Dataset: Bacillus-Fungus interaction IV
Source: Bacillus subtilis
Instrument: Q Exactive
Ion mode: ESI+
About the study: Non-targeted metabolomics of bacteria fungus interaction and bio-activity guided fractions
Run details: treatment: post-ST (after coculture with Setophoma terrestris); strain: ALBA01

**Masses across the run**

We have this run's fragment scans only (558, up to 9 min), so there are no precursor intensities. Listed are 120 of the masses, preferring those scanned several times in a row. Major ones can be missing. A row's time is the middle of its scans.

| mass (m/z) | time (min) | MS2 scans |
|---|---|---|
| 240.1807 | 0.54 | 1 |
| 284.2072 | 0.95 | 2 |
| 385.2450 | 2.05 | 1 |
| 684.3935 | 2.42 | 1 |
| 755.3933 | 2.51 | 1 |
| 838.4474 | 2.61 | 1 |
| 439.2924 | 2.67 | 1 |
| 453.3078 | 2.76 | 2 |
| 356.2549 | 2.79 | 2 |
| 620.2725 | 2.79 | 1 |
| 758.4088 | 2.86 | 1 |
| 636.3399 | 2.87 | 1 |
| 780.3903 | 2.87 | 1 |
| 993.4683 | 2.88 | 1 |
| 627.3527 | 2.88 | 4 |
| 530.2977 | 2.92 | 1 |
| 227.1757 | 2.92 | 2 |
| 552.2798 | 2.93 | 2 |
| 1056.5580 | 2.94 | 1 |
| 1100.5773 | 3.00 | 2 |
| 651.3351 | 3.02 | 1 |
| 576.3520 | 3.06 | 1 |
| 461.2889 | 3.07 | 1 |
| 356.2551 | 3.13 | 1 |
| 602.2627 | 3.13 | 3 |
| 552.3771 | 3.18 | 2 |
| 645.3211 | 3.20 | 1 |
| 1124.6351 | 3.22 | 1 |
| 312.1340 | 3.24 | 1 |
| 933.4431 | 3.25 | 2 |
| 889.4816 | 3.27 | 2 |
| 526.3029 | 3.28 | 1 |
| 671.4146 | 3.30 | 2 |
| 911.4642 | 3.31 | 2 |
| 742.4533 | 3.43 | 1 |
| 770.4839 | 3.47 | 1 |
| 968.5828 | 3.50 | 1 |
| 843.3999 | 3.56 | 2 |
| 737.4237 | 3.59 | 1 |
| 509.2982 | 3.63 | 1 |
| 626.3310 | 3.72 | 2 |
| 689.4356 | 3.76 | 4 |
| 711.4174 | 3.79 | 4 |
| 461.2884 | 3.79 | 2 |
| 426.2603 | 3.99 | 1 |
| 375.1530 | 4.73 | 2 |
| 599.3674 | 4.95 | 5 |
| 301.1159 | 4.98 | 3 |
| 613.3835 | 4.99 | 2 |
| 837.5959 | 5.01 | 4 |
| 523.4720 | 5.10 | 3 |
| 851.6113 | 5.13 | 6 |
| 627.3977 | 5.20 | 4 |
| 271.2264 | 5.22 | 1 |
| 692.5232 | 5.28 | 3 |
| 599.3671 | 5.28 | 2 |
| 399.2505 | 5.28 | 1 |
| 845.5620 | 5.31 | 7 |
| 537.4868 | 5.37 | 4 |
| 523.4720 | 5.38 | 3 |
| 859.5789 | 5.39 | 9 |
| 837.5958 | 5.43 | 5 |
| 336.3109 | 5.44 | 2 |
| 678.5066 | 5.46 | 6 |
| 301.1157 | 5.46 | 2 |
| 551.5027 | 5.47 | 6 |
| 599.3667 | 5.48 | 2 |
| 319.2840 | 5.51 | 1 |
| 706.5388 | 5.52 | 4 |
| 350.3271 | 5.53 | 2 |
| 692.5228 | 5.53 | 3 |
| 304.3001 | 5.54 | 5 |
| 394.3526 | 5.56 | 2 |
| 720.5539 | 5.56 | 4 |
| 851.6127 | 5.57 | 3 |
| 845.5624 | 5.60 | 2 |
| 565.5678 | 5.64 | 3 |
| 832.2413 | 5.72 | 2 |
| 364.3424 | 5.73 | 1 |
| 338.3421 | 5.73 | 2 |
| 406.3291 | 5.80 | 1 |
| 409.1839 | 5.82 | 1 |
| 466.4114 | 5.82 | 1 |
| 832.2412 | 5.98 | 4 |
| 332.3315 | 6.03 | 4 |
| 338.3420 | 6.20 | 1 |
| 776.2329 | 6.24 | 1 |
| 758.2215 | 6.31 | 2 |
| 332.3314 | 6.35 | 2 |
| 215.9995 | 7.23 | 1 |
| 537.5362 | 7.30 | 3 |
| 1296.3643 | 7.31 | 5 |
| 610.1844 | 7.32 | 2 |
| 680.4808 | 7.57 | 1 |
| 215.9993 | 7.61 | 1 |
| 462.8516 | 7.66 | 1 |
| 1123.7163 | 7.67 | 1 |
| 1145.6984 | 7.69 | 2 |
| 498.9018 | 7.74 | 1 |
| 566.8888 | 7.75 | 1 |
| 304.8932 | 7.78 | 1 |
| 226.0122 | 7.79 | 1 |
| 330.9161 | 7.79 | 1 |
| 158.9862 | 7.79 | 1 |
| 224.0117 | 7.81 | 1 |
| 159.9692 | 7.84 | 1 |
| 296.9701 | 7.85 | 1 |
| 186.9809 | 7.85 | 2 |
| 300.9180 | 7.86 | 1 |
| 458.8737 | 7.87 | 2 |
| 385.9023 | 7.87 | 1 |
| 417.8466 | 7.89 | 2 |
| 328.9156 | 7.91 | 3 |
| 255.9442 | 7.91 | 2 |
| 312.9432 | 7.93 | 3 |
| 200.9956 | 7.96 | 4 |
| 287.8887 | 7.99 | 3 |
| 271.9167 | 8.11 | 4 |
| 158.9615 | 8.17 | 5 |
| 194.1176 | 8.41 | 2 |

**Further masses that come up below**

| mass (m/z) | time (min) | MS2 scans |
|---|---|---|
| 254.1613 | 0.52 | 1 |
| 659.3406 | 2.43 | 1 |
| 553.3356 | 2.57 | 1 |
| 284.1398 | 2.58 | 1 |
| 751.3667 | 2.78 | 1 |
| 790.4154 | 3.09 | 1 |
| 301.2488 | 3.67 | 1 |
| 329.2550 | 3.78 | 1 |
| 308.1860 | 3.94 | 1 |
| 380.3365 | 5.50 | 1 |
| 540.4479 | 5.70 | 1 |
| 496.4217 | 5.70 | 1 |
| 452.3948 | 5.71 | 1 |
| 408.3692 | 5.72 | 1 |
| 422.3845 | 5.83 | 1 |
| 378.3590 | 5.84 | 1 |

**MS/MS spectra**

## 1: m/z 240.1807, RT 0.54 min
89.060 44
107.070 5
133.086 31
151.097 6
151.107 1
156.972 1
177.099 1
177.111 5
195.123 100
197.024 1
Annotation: Likely 3,6,9,12-Tetraoxatetradecan-1-ol, CCOCCOCCOCCOCCO (C10H22O5, [M+NH4]+). Likely class: Organooxygen compounds.
Ranked candidates for C10H22O5 [M+NH4]+: 0.73 3,6,9,12-Tetraoxatetradecan-1-ol, CCOCCOCCOCCOCCO | 0.27 not listed
Assigned peaks: 89.060 = C4H9O2+ | 107.070 = C4H11O3+ (*OCCOCCO) | 151.097 = C6H15O4+ (*OCCOCCOCCO) | 177.111 = C8H17O4+ | 195.123 = C8H19O5+

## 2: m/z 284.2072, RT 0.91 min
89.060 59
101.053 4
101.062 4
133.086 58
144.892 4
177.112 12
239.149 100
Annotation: [M+NH4]+ of C12H26O6; best candidate, uncertain: 3,6,9,12,15-Pentaoxaheptadecan-1-ol, CCOCCOCCOCCOCCOCCO. Likely class: Organooxygen compounds.
Ranked candidates for C12H26O6 [M+NH4]+: 0.54 3,6,9,12,15-Pentaoxaheptadecan-1-ol, CCOCCOCCOCCOCCOCCO | 0.46 not listed
Assigned peaks: 89.060 = C4H9O2+ | 133.086 = C6H13O3+ | 239.149 = C10H23O6+

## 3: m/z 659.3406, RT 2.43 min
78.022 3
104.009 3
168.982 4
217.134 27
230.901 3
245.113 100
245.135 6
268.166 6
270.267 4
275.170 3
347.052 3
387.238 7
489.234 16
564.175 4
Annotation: Tentatively CC(NC(=O)C(N)C(C)C)C(=O)N1CCCC1C(=O)NC(Cc1ccccc1)C(=O)N1CCCC1C(=O)NC(CCC(=O)O)C(=O)O or a related isomer (C32H46N6O9, [M+H]+). Likely class: Carboxylic acids and derivatives.
Ranked candidates for C32H46N6O9 [M+H]+: 0.35 CC(NC(=O)C(N)C(C)C)C(=O)N1CCCC1C(=O)NC(Cc1ccccc1)C(=O)N1CCCC1C(=O)NC(CCC(=O)O)C(=O)O | 0.06 CC(N)C(=O)NC(C(=O)N1CCCC1C(=O)NC(Cc1ccccc1)C(=O)N1CCCC1C(=O)NC(CCC(=O)O)C(=O)O)C(C)C (in silico) | 0.59 not listed
Assigned peaks: 217.134 = C13H17N2O+ | 245.113 = C10H17N2O5+ | 245.135 = C8H17N6O3+ | 268.166 = C13H22N3O3+ | 489.234 = C24H33N4O7+

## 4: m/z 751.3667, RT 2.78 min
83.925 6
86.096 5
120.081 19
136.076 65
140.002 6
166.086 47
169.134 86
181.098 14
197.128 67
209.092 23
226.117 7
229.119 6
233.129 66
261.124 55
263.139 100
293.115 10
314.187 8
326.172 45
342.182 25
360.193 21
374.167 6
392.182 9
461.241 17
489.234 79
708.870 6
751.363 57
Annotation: [M+H]+ of C38H50N6O10; probably CC(C)C(NC(=O)C1CCCN1C(=O)C(N)Cc1ccc(O)cc1)C(=O)NC(CCC(=O)O)C(=O)N1CCCC1C(=O)NC(Cc1ccccc1)C(=O)O or a near isomer. Likely class: Carboxylic acids and derivatives.
Assigned peaks: 86.096 = C5H12N+ | 120.081 = C8H10N+ | 136.076 = C8H10NO+ | 166.086 = C9H12NO2+ | 169.134 = C9H17N2O+ | 181.098 = C9H13N2O2+ | 197.128 = C10H17N2O2+ | 209.092 = C10H13N2O3+ | 233.129 = C13H17N2O2+ | 261.124 = C14H17N2O3+ | 263.139 = C14H19N2O3+ | 314.187 = C18H24N3O2+ | 326.172 = C15H24N3O5+ | 342.182 = C19H24N3O3+ | 360.193 = C19H26N3O4+ | 392.182 = C19H26N3O6+ | 461.241 = C23H33N4O6+ | 489.234 = C24H33N4O7+ | 751.363 = precursor

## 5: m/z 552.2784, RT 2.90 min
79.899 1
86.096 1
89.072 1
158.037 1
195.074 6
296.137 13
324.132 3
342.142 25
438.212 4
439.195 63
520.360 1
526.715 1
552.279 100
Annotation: Tentatively CC(C)CC(NC(=O)C1CCCN1C(=O)C(Cc1ccccc1)NC(=O)C1CCCN1C(=O)CN)C(=O)O or a related isomer (C27H39N5O6, [M+Na]+). Likely class: Polypeptides.
Assigned peaks: 195.074 = C7H12N2NaO3+ | 324.132 = C16H19N3NaO3+ | 439.195 = C21H28N4NaO5+ | 552.279 = precursor

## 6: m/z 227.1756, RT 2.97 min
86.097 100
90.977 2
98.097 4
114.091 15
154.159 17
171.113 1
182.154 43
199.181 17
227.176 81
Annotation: Tentatively Cyclo(L-leucyl-leucyl), CC(C)CC1NC(=O)C(CC(C)C)NC1=O or a related isomer (C12H22N2O2, [M+H]+). Likely class: Carboxylic acids and derivatives.
Assigned peaks: 86.097 = C5H12N+ | 98.097 = C6H12N+ | 114.091 = C6H12NO+ | 154.159 = C10H20N+ | 182.154 = C11H20NO+ | 199.181 = C11H23N2O+ | 227.176 = precursor

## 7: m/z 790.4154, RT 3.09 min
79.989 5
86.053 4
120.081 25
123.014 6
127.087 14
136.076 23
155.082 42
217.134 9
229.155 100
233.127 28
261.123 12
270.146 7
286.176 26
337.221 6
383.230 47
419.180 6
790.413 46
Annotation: [M+H]+ of C41H55N7O9; probably CCC(C)C(NC(=O)C1CCCN1C(=O)CNC(=O)C1CCCN1C(=O)C(Cc1ccccc1)NC(=O)C1CCCN1C(=O)C(N)Cc1ccc(O)cc1)C(=O)O or a near isomer.
Assigned peaks: 120.081 = C8H10N+ | 127.087 = C6H11N2O+ | 136.076 = C8H10NO+ | 155.082 = C7H11N2O2+ | 217.134 = C13H17N2O+ | 229.155 = C11H21N2O3+ | 233.127 = C11H15N5O+• | 261.123 = C14H17N2O3+ | 337.221 = C16H33O7+ | 383.230 = C18H31N4O5+ | 790.413 = precursor

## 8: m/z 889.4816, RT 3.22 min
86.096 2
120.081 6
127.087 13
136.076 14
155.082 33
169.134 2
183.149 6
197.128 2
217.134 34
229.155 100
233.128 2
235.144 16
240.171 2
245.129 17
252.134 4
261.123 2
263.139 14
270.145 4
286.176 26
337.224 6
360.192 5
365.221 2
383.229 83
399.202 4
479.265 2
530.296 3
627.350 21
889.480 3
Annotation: Tentatively CCC(C)C(NC(=O)C1CCCN1C(=O)CNC(=O)C1CCCN1C(=O)C(Cc1ccccc1)NC(=O)C1CCCN1C(=O)C(Cc1ccc(O)cc1)NC(=O)C(N)C(C)C)C(=O)O or a related isomer (C46H64N8O10, [M+H]+). Likely class: Carboxylic acids and derivatives.
Ranked candidates for C46H64N8O10 [M+H]+: 0.37 CCC(C)C(NC(=O)C1CCCN1C(=O)CNC(=O)C1CCCN1C(=O)C(Cc1ccccc1)NC(=O)C1CCCN1C(=O)C(Cc1ccc(O)cc1)NC(=O)C(N)C(C)C)C(=O)O | 0.03 CCC(C)C(NC(=O)C1CCCN1C(=O)CNC(=O)C1CCCN1C(=O)C(Cc1ccccc1)NC(=O)C1CCCN1C(=O)C(NC(=O)C(N)Cc1ccc(O)cc1)C(C)C)C(=O)O (in silico) | 0.60 not listed
Assigned peaks: 120.081 = C8H10N+ | 127.087 = C6H11N2O+ | 136.076 = C8H10NO+ | 155.082 = C7H11N2O2+ | 183.149 = C10H19N2O+ | 217.134 = C13H17N2O+ | 229.155 = C11H21N2O3+ | 235.144 = C13H19N2O2+ | 245.129 = C14H17N2O2+ | 252.134 = C12H18N3O3+ | 263.139 = C14H19N2O3+ | 270.145 = C12H20N3O4+ | 286.176 = C13H24N3O4+ | 337.224 = C17H29N4O3+ | 889.480 = precursor

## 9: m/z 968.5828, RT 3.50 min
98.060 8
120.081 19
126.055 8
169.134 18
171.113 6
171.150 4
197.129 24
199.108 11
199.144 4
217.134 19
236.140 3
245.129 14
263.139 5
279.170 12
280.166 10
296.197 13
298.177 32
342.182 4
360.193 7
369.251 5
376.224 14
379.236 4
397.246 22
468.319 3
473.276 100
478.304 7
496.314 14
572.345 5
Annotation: Tentatively CC(C)CC(NC(=O)C(Cc1ccccc1)NC(=O)C1CCCN1C(=O)C1CCCN1C(=O)C(NC(=O)C(NC(=O)C(NC(=O)C1CCCN1C(=O)C(N)C(C)O)C(C)C)C(C)C)C(C)C)C(=O)O or a related isomer (C49H77N9O11, [M+H]+). Likely class: Polypeptides.
Ranked candidates for C49H77N9O11 [M+H]+: 0.29 CC(C)CC(NC(=O)C(Cc1ccccc1)NC(=O)C1CCCN1C(=O)C1CCCN1C(=O)C(NC(=O)C(NC(=O)C(NC(=O)C1CCCN1C(=O)C(N)C(C)O)C(C)C)C(C)C)C(C)C)C(=O)O | 0.71 not listed
Assigned peaks: 98.060 = C5H8NO+ | 120.081 = C8H10N+ | 126.055 = C6H8NO2+ | 169.134 = C9H17N2O+ | 171.113 = C8H15N2O2+ | 197.129 = C10H17N2O2+ | 199.108 = C9H15N2O3+ | 217.134 = C13H17N2O+ | 245.129 = C14H17N2O2+ | 263.139 = C14H19N2O3+ | 279.170 = C15H23N2O3+ | 280.166 = C14H22N3O3+ | 296.197 = C15H26N3O3+ | 342.182 = C19H24N3O3+

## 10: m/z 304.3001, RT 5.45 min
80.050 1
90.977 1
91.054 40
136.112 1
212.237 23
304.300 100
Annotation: Benzododecinium, CCCCCCCCCCCC[N+](C)(C)Cc1ccccc1 or a close isomer (C21H38N, [M]+). Likely class: Benzene and substituted derivatives.
Assigned peaks: 91.054 = C7H7+ | 212.237 = C14H30N+ | 304.300 = precursor

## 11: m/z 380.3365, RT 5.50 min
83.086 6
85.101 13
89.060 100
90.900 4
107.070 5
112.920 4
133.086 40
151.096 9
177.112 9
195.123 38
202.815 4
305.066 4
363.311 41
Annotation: [M+NH4]+ of C20H42O5; probably 3,6,9,12-Tetraoxatetracosan-1-ol, CCCCCCCCCCCCOCCOCCOCCOCCO or a near isomer. Likely class: Organooxygen compounds.
Assigned peaks: 83.086 = C6H11+ | 85.101 = C6H13+ | 107.070 = C4H11O3+ | 151.096 = C6H15O4+ | 195.123 = C8H19O5+ | 363.311 = C20H43O5+

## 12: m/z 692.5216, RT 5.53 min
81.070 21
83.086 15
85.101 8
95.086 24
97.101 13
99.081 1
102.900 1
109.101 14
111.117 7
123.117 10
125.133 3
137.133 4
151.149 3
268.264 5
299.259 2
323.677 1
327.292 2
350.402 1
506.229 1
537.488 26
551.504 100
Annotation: Fragments are those of a phosphatidylethanolamine. Mass fits PE 32:0, C37H74NO8P, as [M+H]+.
Assigned peaks: 81.070 = C6H9+ | 83.086 = C6H11+ | 85.101 = C6H13+ | 95.086 = C7H11+ | 97.101 = C7H13+ | 109.101 = C8H13+ | 111.117 = C8H15+ | 123.117 = C9H15+ | 137.133 = C10H17+ | 268.264 = C17H34NO+ | 537.488 = C34H65O4+ | 551.504 = C35H67O4+

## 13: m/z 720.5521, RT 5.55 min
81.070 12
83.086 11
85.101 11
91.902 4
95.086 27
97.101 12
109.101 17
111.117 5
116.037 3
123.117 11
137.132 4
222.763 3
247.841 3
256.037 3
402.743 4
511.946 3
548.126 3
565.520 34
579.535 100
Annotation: phosphatidylethanolamine; PE 34:0; C39H78NO8P; [M+H]+.
Assigned peaks: 81.070 = C6H9+ | 83.086 = C6H11+ | 85.101 = C6H13+ | 95.086 = C7H11+ | 97.101 = C7H13+ | 109.101 = C8H13+ | 111.117 = C8H15+ | 123.117 = C9H15+ | 565.520 = C36H69O4+ | 579.535 = C37H71O4+

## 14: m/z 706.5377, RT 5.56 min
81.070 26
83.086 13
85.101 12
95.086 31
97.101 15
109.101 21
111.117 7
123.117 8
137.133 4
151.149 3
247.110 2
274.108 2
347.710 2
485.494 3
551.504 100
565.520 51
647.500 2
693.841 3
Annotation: [M+H]+ of PE 33:0, C38H76NO8P (rule-based lipid annotation).
Assigned peaks: 81.070 = C6H9+ | 83.086 = C6H11+ | 85.101 = C6H13+ | 95.086 = C7H11+ | 97.101 = C7H13+ | 109.101 = C8H13+ | 111.117 = C8H15+ | 123.117 = C9H15+ | 551.504 = C35H67O4+ | 565.520 = C36H69O4+

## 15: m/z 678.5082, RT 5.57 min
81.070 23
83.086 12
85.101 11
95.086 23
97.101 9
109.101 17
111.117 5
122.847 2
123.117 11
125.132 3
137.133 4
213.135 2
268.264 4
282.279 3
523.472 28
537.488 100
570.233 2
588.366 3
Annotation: phosphatidylethanolamine; PE 31:0; C36H72NO8P; [M+H]+. Only the total of carbons and double bonds is known.
Assigned peaks: 81.070 = C6H9+ | 83.086 = C6H11+ | 85.101 = C6H13+ | 95.086 = C7H11+ | 97.101 = C7H13+ | 109.101 = C8H13+ | 111.117 = C8H15+ | 123.117 = C9H15+ | 137.133 = C10H17+ | 268.264 = C17H34NO+ | 523.472 = C33H63O4+ | 537.488 = C34H65O4+

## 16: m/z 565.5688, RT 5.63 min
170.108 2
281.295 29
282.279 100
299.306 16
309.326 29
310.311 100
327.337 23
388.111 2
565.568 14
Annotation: Tentatively N-[2-(hexadecanoylamino)ethyl]octadecanamide, CCCCCCCCCCCCCCCCCC(=O)NCCNC(=O)CCCCCCCCCCCCCCC or a related isomer (C36H72N2O2, [M+H]+). Likely class: Fatty Acyls.
Ranked candidates for C36H72N2O2 [M+H]+: 0.43 N-[2-(hexadecanoylamino)ethyl]octadecanamide, CCCCCCCCCCCCCCCCCC(=O)NCCNC(=O)CCCCCCCCCCCCCCC | 0.57 not listed
Assigned peaks: 281.295 = C18H37N2+ | 282.279 = C18H36NO+ | 299.306 = C18H39N2O+ | 309.326 = C20H41N2+ | 310.311 = C20H40NO+ | 327.337 = C20H43N2O+ | 565.568 = precursor

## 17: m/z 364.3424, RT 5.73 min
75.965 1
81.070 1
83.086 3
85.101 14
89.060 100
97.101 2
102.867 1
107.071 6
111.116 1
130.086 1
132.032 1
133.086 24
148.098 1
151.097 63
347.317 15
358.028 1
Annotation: Tentatively 2-[2-(2-tetradecoxyethoxy)ethoxy]ethanol, CCCCCCCCCCCCCCOCCOCCOCCO or a related isomer (C20H42O4, [M+NH4]+). Likely class: Organooxygen compounds.
Assigned peaks: 85.101 = C6H13+ | 107.071 = C4H11O3+ | 151.097 = C6H15O4+ | 347.317 = C20H43O4+

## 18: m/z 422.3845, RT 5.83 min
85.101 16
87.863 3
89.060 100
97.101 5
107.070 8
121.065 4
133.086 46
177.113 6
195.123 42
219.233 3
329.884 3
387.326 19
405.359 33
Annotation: Tentatively 2-[2-[2-(2-pentadecoxyethoxy)ethoxy]ethoxy]ethanol, CCCCCCCCCCCCCCCOCCOCCOCCOCCO or a related isomer (C23H48O5, [M+NH4]+). Likely class: Organooxygen compounds.
Assigned peaks: 85.101 = C6H13+ | 97.101 = C7H13+ | 107.070 = C4H11O3+ | 121.065 = C8H9O+ | 195.123 = C8H19O5+ | 405.359 = C23H49O5+

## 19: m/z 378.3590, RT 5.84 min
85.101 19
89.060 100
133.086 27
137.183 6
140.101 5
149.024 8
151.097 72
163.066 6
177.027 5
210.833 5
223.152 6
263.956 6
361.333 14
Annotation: Tentatively 2-[2-(2-pentadecoxyethoxy)ethoxy]ethanol, CCCCCCCCCCCCCCCOCCOCCOCCO or a related isomer (C21H44O4, [M+NH4]+).
Assigned peaks: 85.101 = C6H13+ | 151.097 = C6H15O4+ | 361.333 = C21H45O4+

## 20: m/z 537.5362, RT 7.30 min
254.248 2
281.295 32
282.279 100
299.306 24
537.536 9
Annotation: [M+H]+ of C34H68N2O2; probably N-[2-(hexadecanoylamino)ethyl]hexadecanamide, CCCCCCCCCCCCCCCC(=O)NCCNC(=O)CCCCCCCCCCCCCCC or a near isomer. Likely class: Fatty Acyls.
Assigned peaks: 281.295 = C18H37N2+ | 282.279 = C18H36NO+ | 299.306 = C18H39N2O+ | 537.536 = precursor

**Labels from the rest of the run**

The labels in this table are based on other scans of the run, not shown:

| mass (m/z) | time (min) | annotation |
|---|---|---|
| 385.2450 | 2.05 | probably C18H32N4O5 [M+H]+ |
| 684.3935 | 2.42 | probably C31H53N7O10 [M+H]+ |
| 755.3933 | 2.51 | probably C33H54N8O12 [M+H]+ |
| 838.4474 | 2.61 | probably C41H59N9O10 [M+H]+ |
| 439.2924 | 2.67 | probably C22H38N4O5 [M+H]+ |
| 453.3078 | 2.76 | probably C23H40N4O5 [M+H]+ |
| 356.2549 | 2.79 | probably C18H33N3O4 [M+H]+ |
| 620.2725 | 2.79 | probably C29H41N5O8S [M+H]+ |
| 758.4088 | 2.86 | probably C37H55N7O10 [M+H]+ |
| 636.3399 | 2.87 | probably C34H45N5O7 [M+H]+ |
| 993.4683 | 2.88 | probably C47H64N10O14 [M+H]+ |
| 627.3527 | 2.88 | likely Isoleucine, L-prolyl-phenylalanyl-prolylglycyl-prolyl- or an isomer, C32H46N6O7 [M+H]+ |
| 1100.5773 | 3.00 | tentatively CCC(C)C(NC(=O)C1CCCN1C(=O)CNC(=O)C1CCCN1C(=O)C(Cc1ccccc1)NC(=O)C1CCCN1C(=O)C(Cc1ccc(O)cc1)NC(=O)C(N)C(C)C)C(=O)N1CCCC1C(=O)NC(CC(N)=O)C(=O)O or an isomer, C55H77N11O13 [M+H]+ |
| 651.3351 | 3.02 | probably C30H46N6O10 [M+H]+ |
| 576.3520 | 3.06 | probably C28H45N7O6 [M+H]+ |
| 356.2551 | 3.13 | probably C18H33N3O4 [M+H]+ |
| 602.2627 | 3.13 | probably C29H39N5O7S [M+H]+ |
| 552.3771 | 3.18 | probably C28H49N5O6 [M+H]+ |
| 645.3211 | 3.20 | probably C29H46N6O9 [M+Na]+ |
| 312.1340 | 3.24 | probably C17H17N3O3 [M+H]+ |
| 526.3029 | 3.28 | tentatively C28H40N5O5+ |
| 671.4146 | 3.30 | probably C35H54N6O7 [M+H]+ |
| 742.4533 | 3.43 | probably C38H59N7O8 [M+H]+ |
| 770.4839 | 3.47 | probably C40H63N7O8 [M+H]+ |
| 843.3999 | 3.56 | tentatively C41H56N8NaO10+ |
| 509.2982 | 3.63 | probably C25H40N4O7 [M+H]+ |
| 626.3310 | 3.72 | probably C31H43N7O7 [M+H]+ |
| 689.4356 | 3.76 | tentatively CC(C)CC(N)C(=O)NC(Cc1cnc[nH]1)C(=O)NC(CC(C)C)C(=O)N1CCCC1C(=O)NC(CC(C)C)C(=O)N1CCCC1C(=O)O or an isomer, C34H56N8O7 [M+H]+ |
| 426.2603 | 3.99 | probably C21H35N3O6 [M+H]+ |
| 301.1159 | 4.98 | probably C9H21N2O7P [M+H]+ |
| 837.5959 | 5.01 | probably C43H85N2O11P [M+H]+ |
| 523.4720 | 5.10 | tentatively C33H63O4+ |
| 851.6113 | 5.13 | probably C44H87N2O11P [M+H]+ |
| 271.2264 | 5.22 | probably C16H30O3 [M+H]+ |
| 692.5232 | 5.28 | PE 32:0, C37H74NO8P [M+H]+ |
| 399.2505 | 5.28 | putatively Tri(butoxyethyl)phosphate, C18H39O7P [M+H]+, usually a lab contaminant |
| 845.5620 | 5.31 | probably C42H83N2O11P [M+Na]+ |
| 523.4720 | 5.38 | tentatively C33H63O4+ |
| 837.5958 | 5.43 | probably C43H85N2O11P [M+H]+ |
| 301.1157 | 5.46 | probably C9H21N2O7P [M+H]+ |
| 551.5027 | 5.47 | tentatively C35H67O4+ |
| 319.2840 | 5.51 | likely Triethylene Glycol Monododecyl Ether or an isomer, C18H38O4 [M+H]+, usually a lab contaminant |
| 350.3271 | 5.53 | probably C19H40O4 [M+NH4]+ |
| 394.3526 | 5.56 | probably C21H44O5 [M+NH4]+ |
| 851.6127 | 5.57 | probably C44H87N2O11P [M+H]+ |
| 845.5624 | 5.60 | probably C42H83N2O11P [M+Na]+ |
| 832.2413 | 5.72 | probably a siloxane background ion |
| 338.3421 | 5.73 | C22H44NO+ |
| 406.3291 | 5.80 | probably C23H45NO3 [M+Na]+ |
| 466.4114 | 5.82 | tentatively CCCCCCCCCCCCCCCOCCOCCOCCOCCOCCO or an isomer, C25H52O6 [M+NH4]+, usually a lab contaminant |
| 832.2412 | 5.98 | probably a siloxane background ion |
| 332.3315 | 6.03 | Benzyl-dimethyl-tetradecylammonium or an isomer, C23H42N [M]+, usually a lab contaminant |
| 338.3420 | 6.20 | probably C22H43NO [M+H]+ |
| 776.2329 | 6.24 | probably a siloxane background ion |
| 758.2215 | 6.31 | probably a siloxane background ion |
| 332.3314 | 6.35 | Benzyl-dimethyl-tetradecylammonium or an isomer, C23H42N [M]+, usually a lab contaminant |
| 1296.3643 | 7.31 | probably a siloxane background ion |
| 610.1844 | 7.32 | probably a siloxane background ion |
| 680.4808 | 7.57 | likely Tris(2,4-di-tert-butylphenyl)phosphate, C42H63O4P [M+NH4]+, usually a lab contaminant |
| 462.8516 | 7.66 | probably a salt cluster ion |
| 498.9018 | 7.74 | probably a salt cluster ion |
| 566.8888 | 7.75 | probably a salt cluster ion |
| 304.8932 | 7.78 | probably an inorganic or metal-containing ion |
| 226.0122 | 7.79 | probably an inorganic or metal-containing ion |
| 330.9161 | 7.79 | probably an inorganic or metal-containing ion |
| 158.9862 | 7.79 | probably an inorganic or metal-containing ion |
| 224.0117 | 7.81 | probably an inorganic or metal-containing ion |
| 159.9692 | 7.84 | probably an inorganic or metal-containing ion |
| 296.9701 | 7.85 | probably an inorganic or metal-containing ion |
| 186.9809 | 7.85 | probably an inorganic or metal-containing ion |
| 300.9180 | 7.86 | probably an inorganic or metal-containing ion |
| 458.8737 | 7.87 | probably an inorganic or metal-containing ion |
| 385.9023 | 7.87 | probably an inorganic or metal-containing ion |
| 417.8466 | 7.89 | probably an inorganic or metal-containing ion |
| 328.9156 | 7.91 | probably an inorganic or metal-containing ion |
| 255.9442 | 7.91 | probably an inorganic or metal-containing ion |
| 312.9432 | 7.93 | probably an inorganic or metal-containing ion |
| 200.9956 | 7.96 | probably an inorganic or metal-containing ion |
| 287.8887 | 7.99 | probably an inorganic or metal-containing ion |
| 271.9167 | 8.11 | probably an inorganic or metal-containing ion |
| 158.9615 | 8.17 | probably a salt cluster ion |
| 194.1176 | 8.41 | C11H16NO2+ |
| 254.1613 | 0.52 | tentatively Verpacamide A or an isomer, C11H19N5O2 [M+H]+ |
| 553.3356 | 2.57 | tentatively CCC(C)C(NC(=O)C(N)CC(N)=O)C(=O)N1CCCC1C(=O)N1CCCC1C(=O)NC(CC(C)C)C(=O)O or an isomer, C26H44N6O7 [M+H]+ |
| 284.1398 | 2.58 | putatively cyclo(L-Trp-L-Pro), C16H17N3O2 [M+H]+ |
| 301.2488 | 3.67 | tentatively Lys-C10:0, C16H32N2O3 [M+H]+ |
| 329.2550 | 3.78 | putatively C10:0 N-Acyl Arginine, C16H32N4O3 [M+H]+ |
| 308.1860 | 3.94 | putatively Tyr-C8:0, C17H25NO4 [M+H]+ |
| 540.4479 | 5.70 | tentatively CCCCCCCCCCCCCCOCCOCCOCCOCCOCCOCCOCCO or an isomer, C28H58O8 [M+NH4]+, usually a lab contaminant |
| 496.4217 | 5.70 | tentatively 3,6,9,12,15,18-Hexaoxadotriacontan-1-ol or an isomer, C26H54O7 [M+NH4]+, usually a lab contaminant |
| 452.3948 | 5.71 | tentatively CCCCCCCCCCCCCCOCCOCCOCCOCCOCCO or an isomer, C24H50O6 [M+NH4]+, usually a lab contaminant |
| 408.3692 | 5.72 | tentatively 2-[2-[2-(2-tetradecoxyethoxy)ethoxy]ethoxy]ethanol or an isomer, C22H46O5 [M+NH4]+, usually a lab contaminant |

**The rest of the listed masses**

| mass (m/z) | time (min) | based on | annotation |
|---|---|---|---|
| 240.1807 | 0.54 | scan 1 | likely 3,6,9,12-Tetraoxatetradecan-1-ol, C10H22O5 [M+NH4]+, usually a lab contaminant |
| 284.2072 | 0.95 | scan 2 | tentatively 3,6,9,12,15-Pentaoxaheptadecan-1-ol, C12H26O6 [M+NH4]+, usually a lab contaminant |
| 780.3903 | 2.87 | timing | probably [M+Na]+ of the molecule that gives 758.4088 (C37H55N7O10) |
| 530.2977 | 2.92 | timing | probably [M+H]+ of the molecule that gives 552.2798 (C27H39N5O6) |
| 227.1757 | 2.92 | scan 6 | tentatively Cyclo(L-leucyl-leucyl) or an isomer, C12H22N2O2 [M+H]+ |
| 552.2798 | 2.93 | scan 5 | tentatively CC(C)CC(NC(=O)C1CCCN1C(=O)C(Cc1ccccc1)NC(=O)C1CCCN1C(=O)CN)C(=O)O or an isomer, C27H39N5O6 [M+Na]+ |
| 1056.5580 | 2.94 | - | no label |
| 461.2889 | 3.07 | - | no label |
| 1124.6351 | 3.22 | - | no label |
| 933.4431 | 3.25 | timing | probably [M+2Na-H]+ of the molecule that gives 889.4816 (C46H64N8O10) |
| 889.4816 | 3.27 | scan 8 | tentatively CCC(C)C(NC(=O)C1CCCN1C(=O)CNC(=O)C1CCCN1C(=O)C(Cc1ccccc1)NC(=O)C1CCCN1C(=O)C(Cc1ccc(O)cc1)NC(=O)C(N)C(C)C)C(=O)O or an isomer, C46H64N8O10 [M+H]+ |
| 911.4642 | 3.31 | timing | probably [M+Na]+ of the molecule that gives 889.4816 (C46H64N8O10) |
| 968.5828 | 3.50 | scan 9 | tentatively CC(C)CC(NC(=O)C(Cc1ccccc1)NC(=O)C1CCCN1C(=O)C1CCCN1C(=O)C(NC(=O)C(NC(=O)C(NC(=O)C1CCCN1C(=O)C(N)C(C)O)C(C)C)C(C)C)C(C)C)C(=O)O or an isomer, C49H77N9O11 [M+H]+ |
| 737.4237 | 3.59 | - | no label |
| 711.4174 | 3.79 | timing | probably [M+Na]+ of the molecule that gives 689.4356 (C34H56N8O7) |
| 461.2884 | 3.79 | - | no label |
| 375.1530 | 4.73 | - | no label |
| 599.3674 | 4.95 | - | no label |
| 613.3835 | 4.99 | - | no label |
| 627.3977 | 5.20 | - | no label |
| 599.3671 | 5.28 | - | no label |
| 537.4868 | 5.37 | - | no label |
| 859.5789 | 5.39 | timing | probably [M+Na]+ of the molecule that gives 837.5958 (C43H85N2O11P) |
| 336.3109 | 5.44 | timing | probably [M+NH4]+ of the molecule that gives 319.2840 (likely Triethylene Glycol Monododecyl Ether or an isomer), usually a lab contaminant |
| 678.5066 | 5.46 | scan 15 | PE 31:0, C36H72NO8P [M+H]+ |
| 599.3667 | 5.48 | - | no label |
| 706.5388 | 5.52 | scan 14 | PE 33:0, C38H76NO8P [M+H]+ |
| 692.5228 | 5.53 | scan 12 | PE 32:0, C37H74NO8P [M+H]+ |
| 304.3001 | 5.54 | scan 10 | Benzododecinium or an isomer, C21H38N [M]+, usually a lab contaminant |
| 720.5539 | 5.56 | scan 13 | PE 34:0, C39H78NO8P [M+H]+ |
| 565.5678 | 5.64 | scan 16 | tentatively N-[2-(hexadecanoylamino)ethyl]octadecanamide or an isomer, C36H72N2O2 [M+H]+, usually a lab contaminant |
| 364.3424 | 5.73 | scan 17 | tentatively 2-[2-(2-tetradecoxyethoxy)ethoxy]ethanol or an isomer, C20H42O4 [M+NH4]+, usually a lab contaminant |
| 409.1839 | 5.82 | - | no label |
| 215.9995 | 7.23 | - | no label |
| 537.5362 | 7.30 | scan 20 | likely N-[2-(hexadecanoylamino)ethyl]hexadecanamide or an isomer, C34H68N2O2 [M+H]+, usually a lab contaminant |
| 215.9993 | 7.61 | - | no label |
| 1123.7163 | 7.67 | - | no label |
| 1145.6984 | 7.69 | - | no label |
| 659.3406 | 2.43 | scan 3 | tentatively CC(NC(=O)C(N)C(C)C)C(=O)N1CCCC1C(=O)NC(Cc1ccccc1)C(=O)N1CCCC1C(=O)NC(CCC(=O)O)C(=O)O or an isomer, C32H46N6O9 [M+H]+ |
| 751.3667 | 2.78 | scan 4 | likely CC(C)C(NC(=O)C1CCCN1C(=O)C(N)Cc1ccc(O)cc1)C(=O)NC(CCC(=O)O)C(=O)N1CCCC1C(=O)NC(Cc1ccccc1)C(=O)O or an isomer, C38H50N6O10 [M+H]+ |
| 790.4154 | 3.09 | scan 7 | likely CCC(C)C(NC(=O)C1CCCN1C(=O)CNC(=O)C1CCCN1C(=O)C(Cc1ccccc1)NC(=O)C1CCCN1C(=O)C(N)Cc1ccc(O)cc1)C(=O)O or an isomer, C41H55N7O9 [M+H]+ |
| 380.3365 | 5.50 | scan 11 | likely 3,6,9,12-Tetraoxatetracosan-1-ol or an isomer, C20H42O5 [M+NH4]+, usually a lab contaminant |
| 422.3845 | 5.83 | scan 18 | tentatively 2-[2-[2-(2-pentadecoxyethoxy)ethoxy]ethoxy]ethanol or an isomer, C23H48O5 [M+NH4]+, usually a lab contaminant |
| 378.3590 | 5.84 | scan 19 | tentatively 2-[2-(2-pentadecoxyethoxy)ethoxy]ethanol or an isomer, C21H44O4 [M+NH4]+, usually a lab contaminant |

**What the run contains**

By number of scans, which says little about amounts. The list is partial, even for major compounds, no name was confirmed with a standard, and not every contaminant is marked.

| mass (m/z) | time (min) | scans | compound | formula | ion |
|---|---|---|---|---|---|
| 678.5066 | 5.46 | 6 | PE 31:0 | C36H72NO8P | [M+H]+ |
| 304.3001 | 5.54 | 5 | Benzododecinium or an isomer, usually a lab contaminant | C21H38N | [M]+ |
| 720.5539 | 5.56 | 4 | PE 34:0 | C39H78NO8P | [M+H]+ |
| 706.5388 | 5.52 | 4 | PE 33:0 | C38H76NO8P | [M+H]+ |
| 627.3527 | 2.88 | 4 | likely Isoleucine, L-prolyl-phenylalanyl-prolylglycyl-prolyl- or an isomer | C32H46N6O7 | [M+H]+ |
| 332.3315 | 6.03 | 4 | Benzyl-dimethyl-tetradecylammonium or an isomer, usually a lab contaminant | C23H42N | [M]+ |
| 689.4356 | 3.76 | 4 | tentatively CC(C)CC(N)C(=O)NC(Cc1cnc[nH]1)C(=O)NC(CC(C)C)C(=O)N1CCCC1C(=O)NC(CC(C)C)C(=O)N1CCCC1C(=O)O or an isomer | C34H56N8O7 | [M+H]+ |
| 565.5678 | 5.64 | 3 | tentatively N-[2-(hexadecanoylamino)ethyl]octadecanamide or an isomer, usually a lab contaminant | C36H72N2O2 | [M+H]+ |
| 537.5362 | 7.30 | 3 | likely N-[2-(hexadecanoylamino)ethyl]hexadecanamide or an isomer, usually a lab contaminant | C34H68N2O2 | [M+H]+ |
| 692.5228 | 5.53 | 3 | PE 32:0 | C37H74NO8P | [M+H]+ |
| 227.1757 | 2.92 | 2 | tentatively Cyclo(L-leucyl-leucyl) or an isomer | C12H22N2O2 | [M+H]+ |
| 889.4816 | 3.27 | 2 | tentatively CCC(C)C(NC(=O)C1CCCN1C(=O)CNC(=O)C1CCCN1C(=O)C(Cc1ccccc1)NC(=O)C1CCCN1C(=O)C(Cc1ccc(O)cc1)NC(=O)C(N)C(C)C)C(=O)O or an isomer | C46H64N8O10 | [M+H]+ |
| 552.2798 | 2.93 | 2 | tentatively CC(C)CC(NC(=O)C1CCCN1C(=O)C(Cc1ccccc1)NC(=O)C1CCCN1C(=O)CN)C(=O)O or an isomer | C27H39N5O6 | [M+Na]+ |
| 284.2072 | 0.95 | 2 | tentatively 3,6,9,12,15-Pentaoxaheptadecan-1-ol, usually a lab contaminant | C12H26O6 | [M+NH4]+ |
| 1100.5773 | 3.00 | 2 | tentatively CCC(C)C(NC(=O)C1CCCN1C(=O)CNC(=O)C1CCCN1C(=O)C(Cc1ccccc1)NC(=O)C1CCCN1C(=O)C(Cc1ccc(O)cc1)NC(=O)C(N)C(C)C)C(=O)N1CCCC1C(=O)NC(CC(N)=O)C(=O)O or an isomer | C55H77N11O13 | [M+H]+ |
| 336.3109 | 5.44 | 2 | likely Triethylene Glycol Monododecyl Ether or an isomer, usually a lab contaminant | C18H38O4 | probably [M+NH4]+ |
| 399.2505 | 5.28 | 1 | putatively Tri(butoxyethyl)phosphate, usually a lab contaminant | C18H39O7P | [M+H]+ |
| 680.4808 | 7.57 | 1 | likely Tris(2,4-di-tert-butylphenyl)phosphate, usually a lab contaminant | C42H63O4P | [M+NH4]+ |
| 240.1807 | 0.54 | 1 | likely 3,6,9,12-Tetraoxatetradecan-1-ol, usually a lab contaminant | C10H22O5 | [M+NH4]+ |
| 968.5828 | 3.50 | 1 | tentatively CC(C)CC(NC(=O)C(Cc1ccccc1)NC(=O)C1CCCN1C(=O)C1CCCN1C(=O)C(NC(=O)C(NC(=O)C(NC(=O)C1CCCN1C(=O)C(N)C(C)O)C(C)C)C(C)C)C(C)C)C(=O)O or an isomer | C49H77N9O11 | [M+H]+ |
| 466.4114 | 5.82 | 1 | tentatively CCCCCCCCCCCCCCCOCCOCCOCCOCCOCCO or an isomer, usually a lab contaminant | C25H52O6 | [M+NH4]+ |
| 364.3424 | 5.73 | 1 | tentatively 2-[2-(2-tetradecoxyethoxy)ethoxy]ethanol or an isomer, usually a lab contaminant | C20H42O4 | [M+NH4]+ |
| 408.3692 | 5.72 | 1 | tentatively 2-[2-[2-(2-tetradecoxyethoxy)ethoxy]ethoxy]ethanol or an isomer, usually a lab contaminant | C22H46O5 | [M+NH4]+ |
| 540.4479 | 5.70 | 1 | tentatively CCCCCCCCCCCCCCOCCOCCOCCOCCOCCOCCOCCO or an isomer, usually a lab contaminant | C28H58O8 | [M+NH4]+ |
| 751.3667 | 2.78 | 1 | likely CC(C)C(NC(=O)C1CCCN1C(=O)C(N)Cc1ccc(O)cc1)C(=O)NC(CCC(=O)O)C(=O)N1CCCC1C(=O)NC(Cc1ccccc1)C(=O)O or an isomer | C38H50N6O10 | [M+H]+ |
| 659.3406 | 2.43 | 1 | tentatively CC(NC(=O)C(N)C(C)C)C(=O)N1CCCC1C(=O)NC(Cc1ccccc1)C(=O)N1CCCC1C(=O)NC(CCC(=O)O)C(=O)O or an isomer | C32H46N6O9 | [M+H]+ |
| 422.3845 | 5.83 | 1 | tentatively 2-[2-[2-(2-pentadecoxyethoxy)ethoxy]ethoxy]ethanol or an isomer, usually a lab contaminant | C23H48O5 | [M+NH4]+ |
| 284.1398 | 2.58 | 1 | putatively cyclo(L-Trp-L-Pro) | C16H17N3O2 | [M+H]+ |
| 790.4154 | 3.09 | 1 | likely CCC(C)C(NC(=O)C1CCCN1C(=O)CNC(=O)C1CCCN1C(=O)C(Cc1ccccc1)NC(=O)C1CCCN1C(=O)C(N)Cc1ccc(O)cc1)C(=O)O or an isomer | C41H55N7O9 | [M+H]+ |
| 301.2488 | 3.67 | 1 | tentatively Lys-C10:0 | C16H32N2O3 | [M+H]+ |
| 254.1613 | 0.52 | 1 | tentatively Verpacamide A or an isomer | C11H19N5O2 | [M+H]+ |
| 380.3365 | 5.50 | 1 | likely 3,6,9,12-Tetraoxatetracosan-1-ol or an isomer, usually a lab contaminant | C20H42O5 | [M+NH4]+ |
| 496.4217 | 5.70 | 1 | tentatively 3,6,9,12,15,18-Hexaoxadotriacontan-1-ol or an isomer, usually a lab contaminant | C26H54O7 | [M+NH4]+ |
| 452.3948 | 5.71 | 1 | tentatively CCCCCCCCCCCCCCOCCOCCOCCOCCOCCO or an isomer, usually a lab contaminant | C24H50O6 | [M+NH4]+ |
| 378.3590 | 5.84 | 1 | tentatively 2-[2-(2-pentadecoxyethoxy)ethoxy]ethanol or an isomer, usually a lab contaminant | C21H44O4 | [M+NH4]+ |
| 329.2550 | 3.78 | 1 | putatively C10:0 N-Acyl Arginine | C16H32N4O3 | [M+H]+ |
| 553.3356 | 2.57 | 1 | tentatively CCC(C)C(NC(=O)C(N)CC(N)=O)C(=O)N1CCCC1C(=O)N1CCCC1C(=O)NC(CC(C)C)C(=O)O or an isomer | C26H44N6O7 | [M+H]+ |
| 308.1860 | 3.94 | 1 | putatively Tyr-C8:0 | C17H25NO4 | [M+H]+ |